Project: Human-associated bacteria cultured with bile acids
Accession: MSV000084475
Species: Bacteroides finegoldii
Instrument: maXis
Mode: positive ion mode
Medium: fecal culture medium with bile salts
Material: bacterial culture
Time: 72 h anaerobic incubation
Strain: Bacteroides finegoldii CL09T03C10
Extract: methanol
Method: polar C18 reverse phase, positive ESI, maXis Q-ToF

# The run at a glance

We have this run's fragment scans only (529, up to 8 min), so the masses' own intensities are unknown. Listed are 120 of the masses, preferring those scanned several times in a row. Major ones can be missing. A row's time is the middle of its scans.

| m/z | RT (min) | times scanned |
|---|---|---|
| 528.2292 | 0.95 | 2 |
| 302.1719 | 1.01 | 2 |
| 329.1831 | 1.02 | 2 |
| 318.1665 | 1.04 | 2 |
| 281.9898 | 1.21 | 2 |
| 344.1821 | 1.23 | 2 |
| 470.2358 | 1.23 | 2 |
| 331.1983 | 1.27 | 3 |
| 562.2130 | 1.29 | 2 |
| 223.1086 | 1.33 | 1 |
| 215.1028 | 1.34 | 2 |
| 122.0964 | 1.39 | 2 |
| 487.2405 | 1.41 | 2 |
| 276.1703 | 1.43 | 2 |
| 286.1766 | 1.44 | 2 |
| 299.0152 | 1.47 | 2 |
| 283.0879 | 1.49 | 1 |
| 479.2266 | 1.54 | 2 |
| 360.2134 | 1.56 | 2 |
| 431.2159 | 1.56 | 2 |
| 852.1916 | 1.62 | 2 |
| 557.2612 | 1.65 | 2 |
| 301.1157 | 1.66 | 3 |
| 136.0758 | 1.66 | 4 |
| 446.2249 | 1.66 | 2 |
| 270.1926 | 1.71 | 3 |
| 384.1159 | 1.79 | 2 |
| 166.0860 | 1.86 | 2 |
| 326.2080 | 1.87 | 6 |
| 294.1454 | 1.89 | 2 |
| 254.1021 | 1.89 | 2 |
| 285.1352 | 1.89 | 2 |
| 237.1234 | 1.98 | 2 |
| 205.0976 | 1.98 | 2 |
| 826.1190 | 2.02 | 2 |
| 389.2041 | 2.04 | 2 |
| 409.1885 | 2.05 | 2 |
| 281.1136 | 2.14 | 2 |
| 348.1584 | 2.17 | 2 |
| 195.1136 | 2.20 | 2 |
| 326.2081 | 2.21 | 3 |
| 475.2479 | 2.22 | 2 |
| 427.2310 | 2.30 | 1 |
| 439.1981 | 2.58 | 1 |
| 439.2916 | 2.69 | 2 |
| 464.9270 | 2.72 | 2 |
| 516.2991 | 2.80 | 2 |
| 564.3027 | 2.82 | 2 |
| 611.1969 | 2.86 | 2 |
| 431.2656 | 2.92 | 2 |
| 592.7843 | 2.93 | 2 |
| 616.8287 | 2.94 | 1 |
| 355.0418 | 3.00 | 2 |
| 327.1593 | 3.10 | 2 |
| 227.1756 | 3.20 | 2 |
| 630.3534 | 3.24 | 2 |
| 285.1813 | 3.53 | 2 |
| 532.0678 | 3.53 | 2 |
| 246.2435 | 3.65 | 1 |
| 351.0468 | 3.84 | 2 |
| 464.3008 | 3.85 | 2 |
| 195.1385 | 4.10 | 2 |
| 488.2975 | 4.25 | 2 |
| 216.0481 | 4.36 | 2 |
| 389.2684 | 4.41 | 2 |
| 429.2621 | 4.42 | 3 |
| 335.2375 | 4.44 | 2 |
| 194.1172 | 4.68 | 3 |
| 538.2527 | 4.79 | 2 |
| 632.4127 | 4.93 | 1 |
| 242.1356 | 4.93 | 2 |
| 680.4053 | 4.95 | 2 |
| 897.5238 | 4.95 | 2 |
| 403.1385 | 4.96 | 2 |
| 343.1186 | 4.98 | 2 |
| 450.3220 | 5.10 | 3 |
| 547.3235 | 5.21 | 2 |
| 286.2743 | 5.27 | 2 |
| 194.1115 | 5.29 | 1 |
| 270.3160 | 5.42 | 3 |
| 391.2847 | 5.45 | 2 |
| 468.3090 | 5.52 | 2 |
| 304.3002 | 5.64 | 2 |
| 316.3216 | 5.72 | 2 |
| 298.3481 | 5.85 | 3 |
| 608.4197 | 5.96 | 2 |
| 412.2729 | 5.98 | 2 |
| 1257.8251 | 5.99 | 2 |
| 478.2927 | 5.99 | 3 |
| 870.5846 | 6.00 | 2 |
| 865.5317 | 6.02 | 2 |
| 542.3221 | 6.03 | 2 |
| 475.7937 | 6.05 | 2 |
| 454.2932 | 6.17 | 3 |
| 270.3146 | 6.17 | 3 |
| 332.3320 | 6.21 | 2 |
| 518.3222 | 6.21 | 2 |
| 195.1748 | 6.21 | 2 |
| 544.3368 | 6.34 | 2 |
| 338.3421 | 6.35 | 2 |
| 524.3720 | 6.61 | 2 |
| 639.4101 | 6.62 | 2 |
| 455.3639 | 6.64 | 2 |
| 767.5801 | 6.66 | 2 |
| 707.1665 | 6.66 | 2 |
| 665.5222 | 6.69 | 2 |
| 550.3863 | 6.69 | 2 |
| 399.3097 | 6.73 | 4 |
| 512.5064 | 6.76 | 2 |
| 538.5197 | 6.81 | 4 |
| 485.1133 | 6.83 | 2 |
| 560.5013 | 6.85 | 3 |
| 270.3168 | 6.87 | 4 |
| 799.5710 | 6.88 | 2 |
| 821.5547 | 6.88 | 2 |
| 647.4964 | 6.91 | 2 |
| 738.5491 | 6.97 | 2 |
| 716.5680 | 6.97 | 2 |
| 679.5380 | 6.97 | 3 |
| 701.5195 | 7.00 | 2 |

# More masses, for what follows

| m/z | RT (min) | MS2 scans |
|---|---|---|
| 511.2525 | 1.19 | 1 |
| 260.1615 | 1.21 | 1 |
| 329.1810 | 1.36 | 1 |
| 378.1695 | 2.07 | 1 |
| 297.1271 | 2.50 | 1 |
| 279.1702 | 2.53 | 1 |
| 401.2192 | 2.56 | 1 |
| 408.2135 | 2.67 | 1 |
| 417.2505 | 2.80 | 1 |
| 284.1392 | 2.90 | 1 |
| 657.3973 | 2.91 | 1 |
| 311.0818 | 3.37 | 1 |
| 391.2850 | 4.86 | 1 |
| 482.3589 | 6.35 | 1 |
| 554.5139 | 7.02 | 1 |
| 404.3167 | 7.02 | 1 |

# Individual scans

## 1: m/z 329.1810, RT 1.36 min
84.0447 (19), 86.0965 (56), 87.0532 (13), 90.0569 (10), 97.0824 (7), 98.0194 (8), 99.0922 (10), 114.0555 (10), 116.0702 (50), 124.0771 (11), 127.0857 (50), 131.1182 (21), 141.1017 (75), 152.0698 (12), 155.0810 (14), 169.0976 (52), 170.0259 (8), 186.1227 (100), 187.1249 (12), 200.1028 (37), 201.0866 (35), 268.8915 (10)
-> Tentatively Asn-Val-Pro, CC(C)C(NC(=O)C(N)CC(N)=O)C(=O)N1CCCC1C(=O)O or a related isomer (C14H24N4O5, [M+H]+). Estimated probability 0.50.
Assigned peaks: 84.0447 C4H6NO+; 86.0965 C5H12N+; 99.0922 C5H11N2+; 114.0555 C5H8NO2+; 116.0702 C5H10NO2+; 127.0857 C6H11N2O+; 131.1182 C6H15N2O+; 141.1017 C7H13N2O+; 152.0698 C8H10NO2+; 155.0810 C7H11N2O2+; 169.0976 C8H13N2O2+; 186.1227 C8H16N3O2+; 200.1028 C8H14N3O3+; 201.0866 C8H13N2O4+
Structure candidates for C14H24N4O5 [M+H]+, most likely first: Asn-Val-Pro, CC(C)C(NC(=O)C(N)CC(N)=O)C(=O)N1CCCC1C(=O)O 0.41; none of these 0.59

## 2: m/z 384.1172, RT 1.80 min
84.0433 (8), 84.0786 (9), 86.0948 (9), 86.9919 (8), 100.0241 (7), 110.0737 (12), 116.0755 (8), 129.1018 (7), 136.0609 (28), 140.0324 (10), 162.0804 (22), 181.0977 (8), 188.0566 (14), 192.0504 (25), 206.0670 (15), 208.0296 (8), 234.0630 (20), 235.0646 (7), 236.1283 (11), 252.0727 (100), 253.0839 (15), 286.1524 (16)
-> Tentatively S-N6-succinyladenosine, O=C(O)CC(Nc1ncnc2c1ncn2C1OC(CO)C(O)C1O)C(=O)O or a related isomer (C14H17N5O8, [M+H]+). A better scan would help confirm this. Estimated probability 0.68.
Assigned peaks: 129.1018 C6H13N2O+; 140.0324 C4H4N4O2+•; 181.0977 C9H13N2O2+; 188.0566 C8H6N5O+; 206.0670 C8H8N5O2+; 252.0727 C9H10N5O4+
Structure candidates for C14H17N5O8 [M+H]+, most likely first: S-N6-succinyladenosine, O=C(O)CC(Nc1ncnc2c1ncn2C1OC(CO)C(O)C1O)C(=O)O 0.40; none of these 0.60

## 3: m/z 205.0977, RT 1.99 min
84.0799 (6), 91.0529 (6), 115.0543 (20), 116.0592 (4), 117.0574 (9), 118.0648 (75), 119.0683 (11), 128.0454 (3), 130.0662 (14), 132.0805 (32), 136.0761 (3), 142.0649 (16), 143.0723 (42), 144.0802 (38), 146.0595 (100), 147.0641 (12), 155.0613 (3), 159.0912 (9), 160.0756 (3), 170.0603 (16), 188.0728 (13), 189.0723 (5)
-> C11H12N2O2, seen as [M+H]+. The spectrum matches Tryptophan, NC(Cc1c[nH]c2ccccc12)C(=O)O (MSI level 2).
Assigned peaks: 115.0543 C9H7+ loss of C2H6N2O2; 118.0648 C8H8N+ (*c1c[nH]c2ccccc12); 132.0805 C9H10N+ (*Cc1c[nH]c2ccccc12); 142.0649 C10H8N+ loss of CH5NO2; 143.0723 C10H9N+•; 144.0802 C10H10N+ loss of CH3NO2; 146.0595 C9H8NO+ loss of C2H5NO; 159.0912 C10H11N2+ tryptophan immonium; 170.0603 C11H8NO+ loss of H2O + NH3

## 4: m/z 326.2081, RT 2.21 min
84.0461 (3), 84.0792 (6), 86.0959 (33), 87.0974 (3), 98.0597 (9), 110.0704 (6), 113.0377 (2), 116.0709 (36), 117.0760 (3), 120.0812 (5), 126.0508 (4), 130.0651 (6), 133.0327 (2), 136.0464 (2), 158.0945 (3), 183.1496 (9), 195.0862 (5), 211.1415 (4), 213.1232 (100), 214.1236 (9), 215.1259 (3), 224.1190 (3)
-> Tentatively Ile-Pro-Pro, CCC(C)C(N)C(=O)N1CCCC1C(=O)N1CCCC1C(=O)O or a related isomer (C16H27N3O4, [M+H]+). Estimated probability 0.51. Likely class: Polypeptides.
Assigned peaks: 86.0959 C5H12N+; 98.0597 C5H8NO+; 110.0704 C5H8N3+; 116.0709 C5H10NO2+; 120.0812 C8H10N+; 130.0651 C9H8N+; 183.1496 C10H19N2O+; 213.1232 C10H17N2O3+
Structure candidates for C16H27N3O4 [M+H]+, most likely first: Ile-Pro-Pro, CCC(C)C(N)C(=O)N1CCCC1C(=O)N1CCCC1C(=O)O 0.34; Leu-Pro-Pro, CC(C)CC(N)C(=O)N1CCCC1C(=O)N1CCCC1C(=O)O 0.30; none of these 0.36

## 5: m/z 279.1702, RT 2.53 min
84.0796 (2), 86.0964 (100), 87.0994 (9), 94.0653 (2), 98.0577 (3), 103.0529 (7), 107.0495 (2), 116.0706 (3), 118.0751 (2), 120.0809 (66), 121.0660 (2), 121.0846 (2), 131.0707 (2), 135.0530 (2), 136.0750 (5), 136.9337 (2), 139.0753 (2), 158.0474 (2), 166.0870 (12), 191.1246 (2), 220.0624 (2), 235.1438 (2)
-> Level 3: C15H22N2O3 | [M+H]+ | H-Leu-Phe-OH or isomer | CC(C)CC(N)C(=O)NC(Cc1ccccc1)C(=O)O.
Assigned peaks: 86.0964 C5H12N+; 94.0653 C6H8N+; 120.0809 C8H10N+; 166.0870 C9H12NO2+

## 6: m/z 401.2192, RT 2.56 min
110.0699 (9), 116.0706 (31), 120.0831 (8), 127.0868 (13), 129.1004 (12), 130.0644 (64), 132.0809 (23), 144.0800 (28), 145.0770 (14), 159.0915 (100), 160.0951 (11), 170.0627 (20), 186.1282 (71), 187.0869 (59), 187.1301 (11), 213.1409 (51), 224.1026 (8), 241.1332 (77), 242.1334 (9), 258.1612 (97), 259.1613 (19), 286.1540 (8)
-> [M+H]+ of C21H28N4O4; probably CC(C)C(NC(=O)C(N)Cc1c[nH]c2ccccc12)C(=O)N1CCCC1C(=O)O or a near isomer. Estimated probability 0.73.
Assigned peaks: 116.0706 C5H10NO2+; 127.0868 C6H11N2O+; 130.0644 C9H8N+; 132.0809 C9H10N+; 144.0800 C10H10N+; 159.0915 C10H11N2+; 186.1282 C13H16N+; 187.0869 C11H11N2O+; 224.1026 C10H14N3O3+; 241.1332 C15H17N2O+; 258.1612 C17H22O2+•; 286.1540 C16H20N3O2+

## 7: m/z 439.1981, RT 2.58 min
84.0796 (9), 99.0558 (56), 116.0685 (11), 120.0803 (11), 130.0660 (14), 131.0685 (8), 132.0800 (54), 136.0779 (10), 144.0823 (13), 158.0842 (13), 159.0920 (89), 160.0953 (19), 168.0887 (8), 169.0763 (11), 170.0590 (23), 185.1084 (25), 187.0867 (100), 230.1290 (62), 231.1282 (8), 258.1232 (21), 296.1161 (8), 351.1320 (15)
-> [M+H]+ of C23H26N4O5; probably CC(N)C(=O)NC(Cc1c[nH]c2ccccc12)C(=O)NC(Cc1ccc(O)cc1)C(=O)O or a near isomer. Estimated probability 0.72. Likely class: Polypeptides.
Assigned peaks: 99.0558 C4H7N2O+; 120.0803 C8H10N+; 132.0800 C9H10N+; 158.0842 C10H10N2+•; 159.0920 C10H11N2+; 169.0763 C11H9N2+; 170.0590 C11H8NO+; 187.0867 C11H11N2O+; 230.1290 C13H16N3O+; 258.1232 C14H16N3O2+; 351.1320 C20H19N2O4+ loss of C3H8N2O

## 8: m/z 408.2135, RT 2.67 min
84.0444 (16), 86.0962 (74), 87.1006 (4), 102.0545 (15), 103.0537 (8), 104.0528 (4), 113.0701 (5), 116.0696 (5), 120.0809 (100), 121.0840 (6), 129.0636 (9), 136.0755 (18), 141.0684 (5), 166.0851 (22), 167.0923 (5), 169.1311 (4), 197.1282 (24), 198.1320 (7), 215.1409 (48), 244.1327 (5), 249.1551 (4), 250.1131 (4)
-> Tentatively Glu-Ile-Phe, CCC(C)C(NC(=O)C(N)CCC(=O)O)C(=O)NC(Cc1ccccc1)C(=O)O or a related isomer (C20H29N3O6, [M+H]+). Estimated probability 0.53.
Assigned peaks: 84.0444 C4H6NO+; 86.0962 C5H12N+; 102.0545 C4H8NO2+; 103.0537 C8H7+; 113.0701 C5H9N2O+; 116.0696 C5H10NO2+; 120.0809 C8H10N+; 136.0755 C8H10NO+; 166.0851 C9H12NO2+; 197.1282 C10H17N2O2+; 215.1409 C13H17N3+•; 244.1327 C15H18NO2+

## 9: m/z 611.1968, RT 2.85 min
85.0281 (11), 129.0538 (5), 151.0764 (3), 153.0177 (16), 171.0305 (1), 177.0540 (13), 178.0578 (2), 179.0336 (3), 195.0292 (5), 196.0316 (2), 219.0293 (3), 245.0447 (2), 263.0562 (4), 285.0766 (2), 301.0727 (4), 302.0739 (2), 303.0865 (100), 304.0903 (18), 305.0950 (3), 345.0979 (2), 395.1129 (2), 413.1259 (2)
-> Tentatively Hesperidin, COc1ccc(C2CC(=O)c3c(O)cc(OC4OC(COC5OC(C)C(O)C(O)C5O)C(O)C(O)C4O)cc3O2)cc1O or a related isomer (C28H34O15, [M+H]+). Estimated probability 0.52. Likely class: Flavonoids.
Assigned peaks: 85.0281 C4H5O2+; 129.0538 C6H9O3+; 153.0177 C7H5O4+; 177.0540 C10H9O3+; 195.0292 C9H7O5+; 303.0865 C16H15O6+

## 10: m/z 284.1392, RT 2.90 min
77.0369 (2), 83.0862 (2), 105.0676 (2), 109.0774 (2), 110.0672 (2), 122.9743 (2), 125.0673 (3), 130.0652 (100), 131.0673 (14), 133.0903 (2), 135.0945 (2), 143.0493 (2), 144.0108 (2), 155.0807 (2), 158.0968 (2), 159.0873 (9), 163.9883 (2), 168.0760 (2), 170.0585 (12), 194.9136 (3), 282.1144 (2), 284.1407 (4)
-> Tentatively cyclo(L-Trp-L-Pro), O=C1NC(Cc2c[nH]c3ccccc23)C(=O)N2CCCC12 or a related isomer (C16H17N3O2, [M+H]+). A better scan would help confirm this. Estimated probability 0.54.
Assigned peaks: 130.0652 C9H8N+; 284.1407 C16H18N3O2+ (precursor)

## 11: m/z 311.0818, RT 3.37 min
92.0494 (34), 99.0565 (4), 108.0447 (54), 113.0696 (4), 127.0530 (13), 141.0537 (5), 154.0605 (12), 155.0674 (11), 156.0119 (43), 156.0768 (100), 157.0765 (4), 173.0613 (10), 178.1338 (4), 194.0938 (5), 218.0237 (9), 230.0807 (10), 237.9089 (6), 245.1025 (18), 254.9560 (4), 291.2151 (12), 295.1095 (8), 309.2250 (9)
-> Tentative: Sulfadimethoxine (C12H14N4O4S, [M+H]+), COc1cc(NS(=O)(=O)c2ccc(N)cc2)nc(OC)n1, or a close isomer. Alternative with the same formula: Sulfadoxine (COc1ncnc(NS(=O)(=O)c2ccc(N)cc2)c1OC).
Assigned peaks: 92.0494 C6H6N+; 108.0447 C6H6NO+; 141.0537 C7H9O3+; 154.0605 C6H8N3O2+; 156.0119 C6H6NO2S+; 156.0768 C6H10N3O2+; 218.0237 C6H8N3O4S+ loss of C6H7N; 245.1025 C12H13N4O2+ loss of H2O2S

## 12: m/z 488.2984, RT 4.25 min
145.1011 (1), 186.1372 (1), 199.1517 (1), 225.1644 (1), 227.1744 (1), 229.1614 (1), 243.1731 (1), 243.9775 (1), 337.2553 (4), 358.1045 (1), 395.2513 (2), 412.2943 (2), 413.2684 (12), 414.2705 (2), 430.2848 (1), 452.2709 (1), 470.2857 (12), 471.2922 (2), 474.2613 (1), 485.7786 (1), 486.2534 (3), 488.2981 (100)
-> [M+Na]+ of C26H43NO6; probably glycocholic acid, CC(CCC(=O)NCC(=O)O)C1CCC2C3C(O)CC4CC(O)CCC4(C)C3CC(O)C12C or a near isomer. Estimated probability 0.75.
Assigned peaks: 145.1011 C11H13+; 225.1644 C17H21+; 243.1731 C17H23O+; 412.2943 C25H41NaO3+•; 413.2684 C26H37O4+; 470.2857 C26H41NNaO5+ loss of H2O; 488.2981 C26H43NNaO6+ (precursor)
Structure candidates for C26H43NO6 [M+Na]+, most likely first: glycocholic acid, CC(CCC(=O)NCC(=O)O)C1CCC2C3C(O)CC4CC(O)CCC4(C)C3CC(O)C12C 0.11; CC(CCC(=O)NCC(=O)O)C1CCC2C3CC(O)C4CC(O)CCC4(C)C3CC(O)C12C 0.06; CC(CCC(=O)NCC(=O)O)C1CCC2C3(O)CCC4CC(O)CCC4(C)C3CC(O)C12C 0.04; CC(CCC(=O)O)C1CCC2C3C(O)CC4CC(OC(=O)CN)CCC4(C)C3CC(O)C12C 0.03; none of these 0.76

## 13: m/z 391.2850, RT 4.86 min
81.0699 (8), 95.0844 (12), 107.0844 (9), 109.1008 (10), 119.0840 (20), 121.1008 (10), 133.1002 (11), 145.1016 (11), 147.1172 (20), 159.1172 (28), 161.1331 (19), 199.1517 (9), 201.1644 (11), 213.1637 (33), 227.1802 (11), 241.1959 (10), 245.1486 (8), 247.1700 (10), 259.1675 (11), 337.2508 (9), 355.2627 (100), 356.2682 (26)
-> C24H40O5, seen as [M+H-H2O]+. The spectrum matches cholic acid, C(CC(C)C1CCC2C3C(O)CC4CC(O)CCC4(C)C3CC(O)C12C)C(=O)O (MSI level 2). Could also be 1beta,3alpha,7alpha-Trihydroxy-5beta-cholan-24-oic Acid (CC(CCC(=O)O)C1CCC2C3C(O)CC4CC(O)CC(O)C4(C)C3CCC12C).
Assigned peaks: 95.0844 C7H11+; 109.1008 C8H13+; 121.1008 C9H13+; 133.1002 C10H13+; 145.1016 C11H13+; 147.1172 C11H15+; 159.1172 C12H15+; 161.1331 C12H17+; 201.1644 C15H21+; 213.1637 C16H21+; 227.1802 C17H23+; 241.1959 C18H25+; 247.1700 C16H23O2+; 337.2508 C24H33O+ loss of 3 H2O; 355.2627 C24H35O2+ loss of 2 H2O

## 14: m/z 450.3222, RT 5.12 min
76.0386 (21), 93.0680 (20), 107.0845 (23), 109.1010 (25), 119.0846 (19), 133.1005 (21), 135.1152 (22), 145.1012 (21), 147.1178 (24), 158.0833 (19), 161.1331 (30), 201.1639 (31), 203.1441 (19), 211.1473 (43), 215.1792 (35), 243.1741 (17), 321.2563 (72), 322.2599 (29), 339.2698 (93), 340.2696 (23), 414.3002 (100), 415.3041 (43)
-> [M+H]+, C26H43NO5, CC(CCC(=O)NCC(=O)O)C1CCC2C3CCC4CC(O)CCC4(C)C3CC(O)C12C, glycodeoxycholic acid [level 2].
Assigned peaks: 107.0845 C8H11+; 109.1010 C8H13+; 119.0846 C9H11+; 133.1005 C10H13+; 145.1012 C11H13+; 161.1331 C12H17+; 201.1639 C15H21+; 211.1473 C16H19+; 215.1792 C16H23+; 243.1741 C17H23O+; 321.2563 C24H33+; 414.3002 C26H40NO3+ loss of 2 H2O

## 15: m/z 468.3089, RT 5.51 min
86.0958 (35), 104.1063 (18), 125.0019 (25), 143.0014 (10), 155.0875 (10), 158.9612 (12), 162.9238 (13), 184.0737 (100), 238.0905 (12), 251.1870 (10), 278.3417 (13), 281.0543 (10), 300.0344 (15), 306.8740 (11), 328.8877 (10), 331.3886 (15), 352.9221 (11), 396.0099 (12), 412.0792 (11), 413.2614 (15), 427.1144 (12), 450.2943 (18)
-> Fragments are those of a lysophosphatidylcholine. Mass fits LPC 14:0, C22H46NO7P, as [M+H]+.
Assigned peaks: 86.0958 C5H12N+; 104.1063 C5H14NO+; 184.0737 C5H15NO4P+; 251.1870 C15H25NO2+•

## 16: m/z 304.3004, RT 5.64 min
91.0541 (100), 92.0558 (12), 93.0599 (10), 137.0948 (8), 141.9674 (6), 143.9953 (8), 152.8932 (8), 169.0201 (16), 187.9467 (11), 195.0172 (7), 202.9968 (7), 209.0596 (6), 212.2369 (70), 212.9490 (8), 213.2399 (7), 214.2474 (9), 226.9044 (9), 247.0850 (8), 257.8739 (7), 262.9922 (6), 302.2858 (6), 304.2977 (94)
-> Tentatively Benzododecinium, CCCCCCCCCCCC[N+](C)(C)Cc1ccccc1 or a related isomer (C21H38N, [M]+). Estimated probability 0.58. Likely class: Benzene and substituted derivatives.
Assigned peaks: 91.0541 C7H7+; 212.2369 C14H30N+ loss of C7H8; 304.2977 C21H38N+ (precursor)

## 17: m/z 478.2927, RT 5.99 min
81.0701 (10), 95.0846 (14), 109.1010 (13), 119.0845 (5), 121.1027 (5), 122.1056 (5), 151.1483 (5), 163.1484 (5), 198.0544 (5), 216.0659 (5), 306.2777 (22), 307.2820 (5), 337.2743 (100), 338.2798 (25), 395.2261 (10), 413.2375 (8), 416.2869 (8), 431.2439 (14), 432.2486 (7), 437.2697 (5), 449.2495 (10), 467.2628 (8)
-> lysophosphatidylethanolamine; LPE 18:2; C23H44NO7P; [M+H]+.
Assigned peaks: 81.0701 C6H9+; 95.0846 C7H11+; 109.1010 C8H13+; 119.0845 C9H11+; 151.1483 C11H19+; 163.1484 C12H19+; 198.0544 C12H8NO2+; 216.0659 C12H10NO3+; 306.2777 C20H36NO+; 337.2743 C21H37O3+; 431.2439 C21H38NO6P+•

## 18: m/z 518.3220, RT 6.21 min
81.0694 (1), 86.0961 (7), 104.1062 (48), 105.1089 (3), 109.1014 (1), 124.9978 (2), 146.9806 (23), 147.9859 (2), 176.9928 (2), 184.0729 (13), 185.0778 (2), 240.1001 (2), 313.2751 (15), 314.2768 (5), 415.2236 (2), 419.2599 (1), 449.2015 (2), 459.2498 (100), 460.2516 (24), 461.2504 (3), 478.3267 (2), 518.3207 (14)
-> C24H50NO7P, [M+Na]+: LPC 16:0 or an isomer (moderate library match).
Assigned peaks: 86.0961 C5H12N+; 104.1062 C5H14NO+; 146.9806 C2H5NaO4P+; 459.2498 C21H41NaO7P+ loss of C3H9N; 518.3207 C24H50NNaO7P+ (precursor)

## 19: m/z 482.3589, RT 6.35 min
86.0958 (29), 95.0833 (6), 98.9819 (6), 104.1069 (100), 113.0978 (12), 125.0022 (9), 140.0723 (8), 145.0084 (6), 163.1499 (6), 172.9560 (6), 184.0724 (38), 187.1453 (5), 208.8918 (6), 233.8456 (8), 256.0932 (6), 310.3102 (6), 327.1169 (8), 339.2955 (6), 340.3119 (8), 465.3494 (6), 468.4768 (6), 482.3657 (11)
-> Probably LPC O-16:0, C24H52NO6P, as [M+H]+. A better scan would help confirm this. Estimated probability 0.83.
Assigned peaks: 86.0958 C5H12N+; 104.1069 C5H14NO+; 184.0724 C5H15NO4P+; 256.0932 C8H19NO6P+; 310.3102 C20H40NO+

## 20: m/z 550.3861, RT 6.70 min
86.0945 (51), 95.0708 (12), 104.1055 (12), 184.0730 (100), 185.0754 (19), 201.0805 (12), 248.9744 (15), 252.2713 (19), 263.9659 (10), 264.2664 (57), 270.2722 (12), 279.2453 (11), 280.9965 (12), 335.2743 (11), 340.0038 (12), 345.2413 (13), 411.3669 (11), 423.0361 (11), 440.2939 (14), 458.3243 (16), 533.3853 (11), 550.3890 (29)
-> [M+H]+ of LPC 20:1, C28H56NO7P (rule-based lipid annotation).
Assigned peaks: 184.0730 C5H15NO4P+; 458.3243 C21H49NO7P+ loss of C7H8; 550.3890 C28H57NO7P+ (precursor)

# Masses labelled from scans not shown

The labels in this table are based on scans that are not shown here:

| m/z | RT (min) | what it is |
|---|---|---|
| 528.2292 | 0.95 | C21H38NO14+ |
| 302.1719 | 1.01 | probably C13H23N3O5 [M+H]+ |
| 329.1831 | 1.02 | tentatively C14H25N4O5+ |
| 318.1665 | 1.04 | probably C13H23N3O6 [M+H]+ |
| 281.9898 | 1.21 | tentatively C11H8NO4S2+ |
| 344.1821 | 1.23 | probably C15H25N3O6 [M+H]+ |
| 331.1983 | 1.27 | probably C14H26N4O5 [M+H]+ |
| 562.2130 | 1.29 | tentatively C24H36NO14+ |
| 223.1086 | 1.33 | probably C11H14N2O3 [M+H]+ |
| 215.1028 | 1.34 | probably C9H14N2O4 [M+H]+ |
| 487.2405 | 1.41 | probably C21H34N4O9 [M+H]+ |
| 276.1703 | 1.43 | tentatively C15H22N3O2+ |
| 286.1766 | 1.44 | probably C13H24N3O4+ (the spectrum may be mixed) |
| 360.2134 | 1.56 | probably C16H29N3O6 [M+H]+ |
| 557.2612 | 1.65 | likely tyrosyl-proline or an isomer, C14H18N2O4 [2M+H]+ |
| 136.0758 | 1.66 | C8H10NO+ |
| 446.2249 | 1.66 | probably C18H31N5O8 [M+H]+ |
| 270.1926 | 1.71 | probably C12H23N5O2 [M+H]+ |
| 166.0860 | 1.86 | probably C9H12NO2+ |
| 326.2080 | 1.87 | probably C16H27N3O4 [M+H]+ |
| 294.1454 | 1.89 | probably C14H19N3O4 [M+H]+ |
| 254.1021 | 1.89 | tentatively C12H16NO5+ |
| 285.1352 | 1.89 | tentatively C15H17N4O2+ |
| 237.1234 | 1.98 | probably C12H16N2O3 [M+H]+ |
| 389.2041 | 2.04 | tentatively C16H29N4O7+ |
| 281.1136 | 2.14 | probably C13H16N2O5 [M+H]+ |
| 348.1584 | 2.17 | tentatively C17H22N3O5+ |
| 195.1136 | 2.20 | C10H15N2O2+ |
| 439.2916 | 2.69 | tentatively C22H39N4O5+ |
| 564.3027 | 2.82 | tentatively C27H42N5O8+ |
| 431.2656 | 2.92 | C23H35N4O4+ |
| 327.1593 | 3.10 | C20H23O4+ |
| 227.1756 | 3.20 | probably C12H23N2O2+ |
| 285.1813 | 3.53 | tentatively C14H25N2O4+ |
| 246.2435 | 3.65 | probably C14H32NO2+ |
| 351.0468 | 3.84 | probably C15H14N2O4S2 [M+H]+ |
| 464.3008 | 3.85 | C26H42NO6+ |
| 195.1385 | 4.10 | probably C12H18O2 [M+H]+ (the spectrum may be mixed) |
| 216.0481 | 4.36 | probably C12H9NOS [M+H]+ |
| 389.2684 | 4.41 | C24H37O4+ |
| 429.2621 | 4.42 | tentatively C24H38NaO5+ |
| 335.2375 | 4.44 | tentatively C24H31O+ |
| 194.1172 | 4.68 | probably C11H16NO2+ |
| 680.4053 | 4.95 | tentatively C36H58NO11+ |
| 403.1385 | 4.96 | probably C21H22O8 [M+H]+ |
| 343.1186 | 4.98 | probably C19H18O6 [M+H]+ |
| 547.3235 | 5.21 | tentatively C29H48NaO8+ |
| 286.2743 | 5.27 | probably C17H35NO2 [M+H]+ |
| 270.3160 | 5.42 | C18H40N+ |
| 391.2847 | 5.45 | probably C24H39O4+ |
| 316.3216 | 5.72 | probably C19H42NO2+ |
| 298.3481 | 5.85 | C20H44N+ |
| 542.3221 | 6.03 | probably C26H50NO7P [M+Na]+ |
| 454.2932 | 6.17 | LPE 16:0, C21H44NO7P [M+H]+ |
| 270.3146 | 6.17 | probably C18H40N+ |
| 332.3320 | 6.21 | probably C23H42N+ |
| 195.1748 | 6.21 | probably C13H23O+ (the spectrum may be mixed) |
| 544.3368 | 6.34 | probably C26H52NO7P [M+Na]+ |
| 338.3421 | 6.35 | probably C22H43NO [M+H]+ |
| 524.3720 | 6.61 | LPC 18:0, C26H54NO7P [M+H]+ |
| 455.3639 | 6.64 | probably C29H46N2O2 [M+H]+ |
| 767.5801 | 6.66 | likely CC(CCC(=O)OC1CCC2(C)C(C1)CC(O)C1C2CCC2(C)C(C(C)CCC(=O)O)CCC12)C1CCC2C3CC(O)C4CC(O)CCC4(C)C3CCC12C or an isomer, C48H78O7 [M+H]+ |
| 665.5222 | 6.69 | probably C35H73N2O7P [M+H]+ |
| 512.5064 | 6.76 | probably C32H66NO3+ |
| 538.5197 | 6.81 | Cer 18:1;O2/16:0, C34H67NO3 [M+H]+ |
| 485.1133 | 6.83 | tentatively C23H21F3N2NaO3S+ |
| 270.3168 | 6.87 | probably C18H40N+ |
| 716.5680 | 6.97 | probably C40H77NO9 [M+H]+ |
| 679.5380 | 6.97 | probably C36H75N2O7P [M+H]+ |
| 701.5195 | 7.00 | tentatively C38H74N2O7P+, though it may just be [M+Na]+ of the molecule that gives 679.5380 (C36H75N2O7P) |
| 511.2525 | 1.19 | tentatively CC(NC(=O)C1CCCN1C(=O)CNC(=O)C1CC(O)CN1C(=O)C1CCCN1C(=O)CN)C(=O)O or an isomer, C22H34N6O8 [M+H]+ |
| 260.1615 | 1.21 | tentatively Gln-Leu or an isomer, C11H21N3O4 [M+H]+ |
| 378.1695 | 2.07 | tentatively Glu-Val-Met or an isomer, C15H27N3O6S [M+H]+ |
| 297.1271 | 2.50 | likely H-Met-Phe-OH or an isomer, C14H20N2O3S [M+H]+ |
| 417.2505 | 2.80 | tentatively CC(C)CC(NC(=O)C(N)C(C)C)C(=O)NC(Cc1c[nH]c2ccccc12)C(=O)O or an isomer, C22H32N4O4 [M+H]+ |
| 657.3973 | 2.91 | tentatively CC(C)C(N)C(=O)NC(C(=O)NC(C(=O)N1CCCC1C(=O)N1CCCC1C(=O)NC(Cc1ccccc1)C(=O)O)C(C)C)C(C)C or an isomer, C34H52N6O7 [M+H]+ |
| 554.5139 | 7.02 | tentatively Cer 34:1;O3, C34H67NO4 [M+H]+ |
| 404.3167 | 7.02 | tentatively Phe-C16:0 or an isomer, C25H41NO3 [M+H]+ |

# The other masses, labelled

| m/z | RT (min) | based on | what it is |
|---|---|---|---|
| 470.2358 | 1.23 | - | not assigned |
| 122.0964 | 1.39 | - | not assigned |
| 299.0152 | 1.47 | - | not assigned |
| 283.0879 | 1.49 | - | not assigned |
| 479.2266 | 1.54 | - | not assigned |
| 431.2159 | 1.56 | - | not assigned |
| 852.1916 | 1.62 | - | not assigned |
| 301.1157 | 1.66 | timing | probably [M+Na]+ of the molecule that gives 557.2612 (likely tyrosyl-proline or an isomer) |
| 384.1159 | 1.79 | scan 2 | tentatively S-N6-succinyladenosine or an isomer, C14H17N5O8 [M+H]+ |
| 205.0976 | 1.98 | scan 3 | putatively Tryptophan, C11H12N2O2 [M+H]+ |
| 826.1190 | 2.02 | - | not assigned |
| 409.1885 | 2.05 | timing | probably [2M+H]+ of the molecule that gives 205.0976 (putatively Tryptophan) |
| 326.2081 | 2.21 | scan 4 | tentatively Ile-Pro-Pro or an isomer, C16H27N3O4 [M+H]+ |
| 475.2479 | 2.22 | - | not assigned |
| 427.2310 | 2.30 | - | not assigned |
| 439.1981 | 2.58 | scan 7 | likely CC(N)C(=O)NC(Cc1c[nH]c2ccccc12)C(=O)NC(Cc1ccc(O)cc1)C(=O)O or an isomer, C23H26N4O5 [M+H]+ |
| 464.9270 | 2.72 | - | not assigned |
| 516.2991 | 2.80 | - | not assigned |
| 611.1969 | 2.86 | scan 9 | tentatively Hesperidin or an isomer, C28H34O15 [M+H]+ |
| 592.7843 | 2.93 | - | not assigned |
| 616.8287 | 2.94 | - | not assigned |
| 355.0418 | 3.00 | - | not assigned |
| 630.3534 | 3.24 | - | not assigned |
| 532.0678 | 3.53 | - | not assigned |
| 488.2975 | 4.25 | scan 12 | likely glycocholic acid or an isomer, C26H43NO6 [M+Na]+ |
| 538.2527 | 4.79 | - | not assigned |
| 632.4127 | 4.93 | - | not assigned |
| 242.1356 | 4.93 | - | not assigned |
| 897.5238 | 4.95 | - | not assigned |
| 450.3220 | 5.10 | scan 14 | putatively glycodeoxycholic acid, C26H43NO5 [M+H]+ |
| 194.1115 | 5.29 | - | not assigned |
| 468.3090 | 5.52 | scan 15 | LPC 14:0, C22H46NO7P [M+H]+ |
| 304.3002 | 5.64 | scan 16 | tentatively Benzododecinium or an isomer, C21H38N [M]+, usually a lab contaminant |
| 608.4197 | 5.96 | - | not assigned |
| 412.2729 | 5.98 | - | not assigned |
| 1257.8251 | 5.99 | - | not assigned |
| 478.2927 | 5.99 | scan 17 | LPE 18:2, C23H44NO7P [M+H]+ |
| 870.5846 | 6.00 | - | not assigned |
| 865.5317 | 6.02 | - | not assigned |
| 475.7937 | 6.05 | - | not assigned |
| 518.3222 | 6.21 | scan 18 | tentatively LPC 16:0 or an isomer, C24H50NO7P [M+Na]+ |
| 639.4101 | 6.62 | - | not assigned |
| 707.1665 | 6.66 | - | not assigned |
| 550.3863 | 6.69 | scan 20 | LPC 20:1, C28H56NO7P [M+H]+ |
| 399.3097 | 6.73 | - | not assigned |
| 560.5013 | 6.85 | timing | probably [M+Na]+ of the molecule that gives 538.5197 (Cer 18:1;O2/16:0) |
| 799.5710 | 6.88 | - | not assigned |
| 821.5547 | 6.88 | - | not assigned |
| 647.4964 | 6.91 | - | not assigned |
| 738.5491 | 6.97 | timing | probably [M+Na]+ of the molecule that gives 716.5680 (C40H77NO9) |
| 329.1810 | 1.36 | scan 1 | tentatively Asn-Val-Pro or an isomer, C14H24N4O5 [M+H]+ |
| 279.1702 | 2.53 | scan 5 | tentatively H-Leu-Phe-OH or an isomer, C15H22N2O3 [M+H]+ |
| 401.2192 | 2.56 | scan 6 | likely CC(C)C(NC(=O)C(N)Cc1c[nH]c2ccccc12)C(=O)N1CCCC1C(=O)O or an isomer, C21H28N4O4 [M+H]+ |
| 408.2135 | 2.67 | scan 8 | tentatively Glu-Ile-Phe or an isomer, C20H29N3O6 [M+H]+ |
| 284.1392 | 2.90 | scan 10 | tentatively cyclo(L-Trp-L-Pro) or an isomer, C16H17N3O2 [M+H]+ |
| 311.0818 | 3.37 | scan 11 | tentatively Sulfadimethoxine or an isomer, C12H14N4O4S [M+H]+, often an added standard |
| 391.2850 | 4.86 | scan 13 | putatively cholic acid or an isomer, C24H40O5 [M+H-H2O]+ |
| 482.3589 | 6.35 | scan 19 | likely LPC O-16:0, C24H52NO6P [M+H]+ |

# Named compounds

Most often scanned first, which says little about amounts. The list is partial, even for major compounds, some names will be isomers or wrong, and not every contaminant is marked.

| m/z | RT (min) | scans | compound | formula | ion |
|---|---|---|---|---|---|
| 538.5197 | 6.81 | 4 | Cer 18:1;O2/16:0 | C34H67NO3 | [M+H]+ |
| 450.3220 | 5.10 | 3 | putatively glycodeoxycholic acid | C26H43NO5 | [M+H]+ |
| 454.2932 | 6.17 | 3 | LPE 16:0 | C21H44NO7P | [M+H]+ |
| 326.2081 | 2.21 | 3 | tentatively Ile-Pro-Pro or an isomer | C16H27N3O4 | [M+H]+ |
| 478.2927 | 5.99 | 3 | LPE 18:2 | C23H44NO7P | [M+H]+ |
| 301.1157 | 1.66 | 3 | likely tyrosyl-proline or an isomer | C14H18N2O4 | probably [M+Na]+ |
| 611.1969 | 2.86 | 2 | tentatively Hesperidin or an isomer | C28H34O15 | [M+H]+ |
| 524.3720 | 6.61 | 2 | LPC 18:0 | C26H54NO7P | [M+H]+ |
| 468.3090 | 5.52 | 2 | LPC 14:0 | C22H46NO7P | [M+H]+ |
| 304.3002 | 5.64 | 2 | tentatively Benzododecinium or an isomer, usually a lab contaminant | C21H38N | [M]+ |
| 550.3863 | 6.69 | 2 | LPC 20:1 | C28H56NO7P | [M+H]+ |
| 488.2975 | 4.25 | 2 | likely glycocholic acid or an isomer | C26H43NO6 | [M+Na]+ |
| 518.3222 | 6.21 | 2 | tentatively LPC 16:0 or an isomer | C24H50NO7P | [M+Na]+ |
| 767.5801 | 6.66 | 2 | likely CC(CCC(=O)OC1CCC2(C)C(C1)CC(O)C1C2CCC2(C)C(C(C)CCC(=O)O)CCC12)C1CCC2C3CC(O)C4CC(O)CCC4(C)C3CCC12C or an isomer | C48H78O7 | [M+H]+ |
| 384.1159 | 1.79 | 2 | tentatively S-N6-succinyladenosine or an isomer | C14H17N5O8 | [M+H]+ |
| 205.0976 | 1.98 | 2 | putatively Tryptophan | C11H12N2O2 | [M+H]+ |
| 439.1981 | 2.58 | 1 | likely CC(N)C(=O)NC(Cc1c[nH]c2ccccc12)C(=O)NC(Cc1ccc(O)cc1)C(=O)O or an isomer | C23H26N4O5 | [M+H]+ |
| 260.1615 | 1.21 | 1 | tentatively Gln-Leu or an isomer | C11H21N3O4 | [M+H]+ |
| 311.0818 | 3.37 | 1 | tentatively Sulfadimethoxine or an isomer, often an added standard | C12H14N4O4S | [M+H]+ |
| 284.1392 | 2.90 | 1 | tentatively cyclo(L-Trp-L-Pro) or an isomer | C16H17N3O2 | [M+H]+ |
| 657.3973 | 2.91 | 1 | tentatively CC(C)C(N)C(=O)NC(C(=O)NC(C(=O)N1CCCC1C(=O)N1CCCC1C(=O)NC(Cc1ccccc1)C(=O)O)C(C)C)C(C)C or an isomer | C34H52N6O7 | [M+H]+ |
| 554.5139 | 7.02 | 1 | tentatively Cer 34:1;O3 | C34H67NO4 | [M+H]+ |
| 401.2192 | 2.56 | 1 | likely CC(C)C(NC(=O)C(N)Cc1c[nH]c2ccccc12)C(=O)N1CCCC1C(=O)O or an isomer | C21H28N4O4 | [M+H]+ |
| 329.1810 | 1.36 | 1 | tentatively Asn-Val-Pro or an isomer | C14H24N4O5 | [M+H]+ |
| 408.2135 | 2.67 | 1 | tentatively Glu-Ile-Phe or an isomer | C20H29N3O6 | [M+H]+ |
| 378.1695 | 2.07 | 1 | tentatively Glu-Val-Met or an isomer | C15H27N3O6S | [M+H]+ |
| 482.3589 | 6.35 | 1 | likely LPC O-16:0 | C24H52NO6P | [M+H]+ |
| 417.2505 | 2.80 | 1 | tentatively CC(C)CC(NC(=O)C(N)C(C)C)C(=O)NC(Cc1c[nH]c2ccccc12)C(=O)O or an isomer | C22H32N4O4 | [M+H]+ |
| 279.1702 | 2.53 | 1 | tentatively H-Leu-Phe-OH or an isomer | C15H22N2O3 | [M+H]+ |
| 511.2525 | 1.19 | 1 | tentatively CC(NC(=O)C1CCCN1C(=O)CNC(=O)C1CC(O)CN1C(=O)C1CCCN1C(=O)CN)C(=O)O or an isomer | C22H34N6O8 | [M+H]+ |
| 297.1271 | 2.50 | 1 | likely H-Met-Phe-OH or an isomer | C14H20N2O3S | [M+H]+ |
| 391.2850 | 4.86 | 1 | putatively cholic acid or an isomer | C24H40O5 | [M+H-H2O]+ |
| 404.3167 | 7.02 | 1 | tentatively Phe-C16:0 or an isomer | C25H41NO3 | [M+H]+ |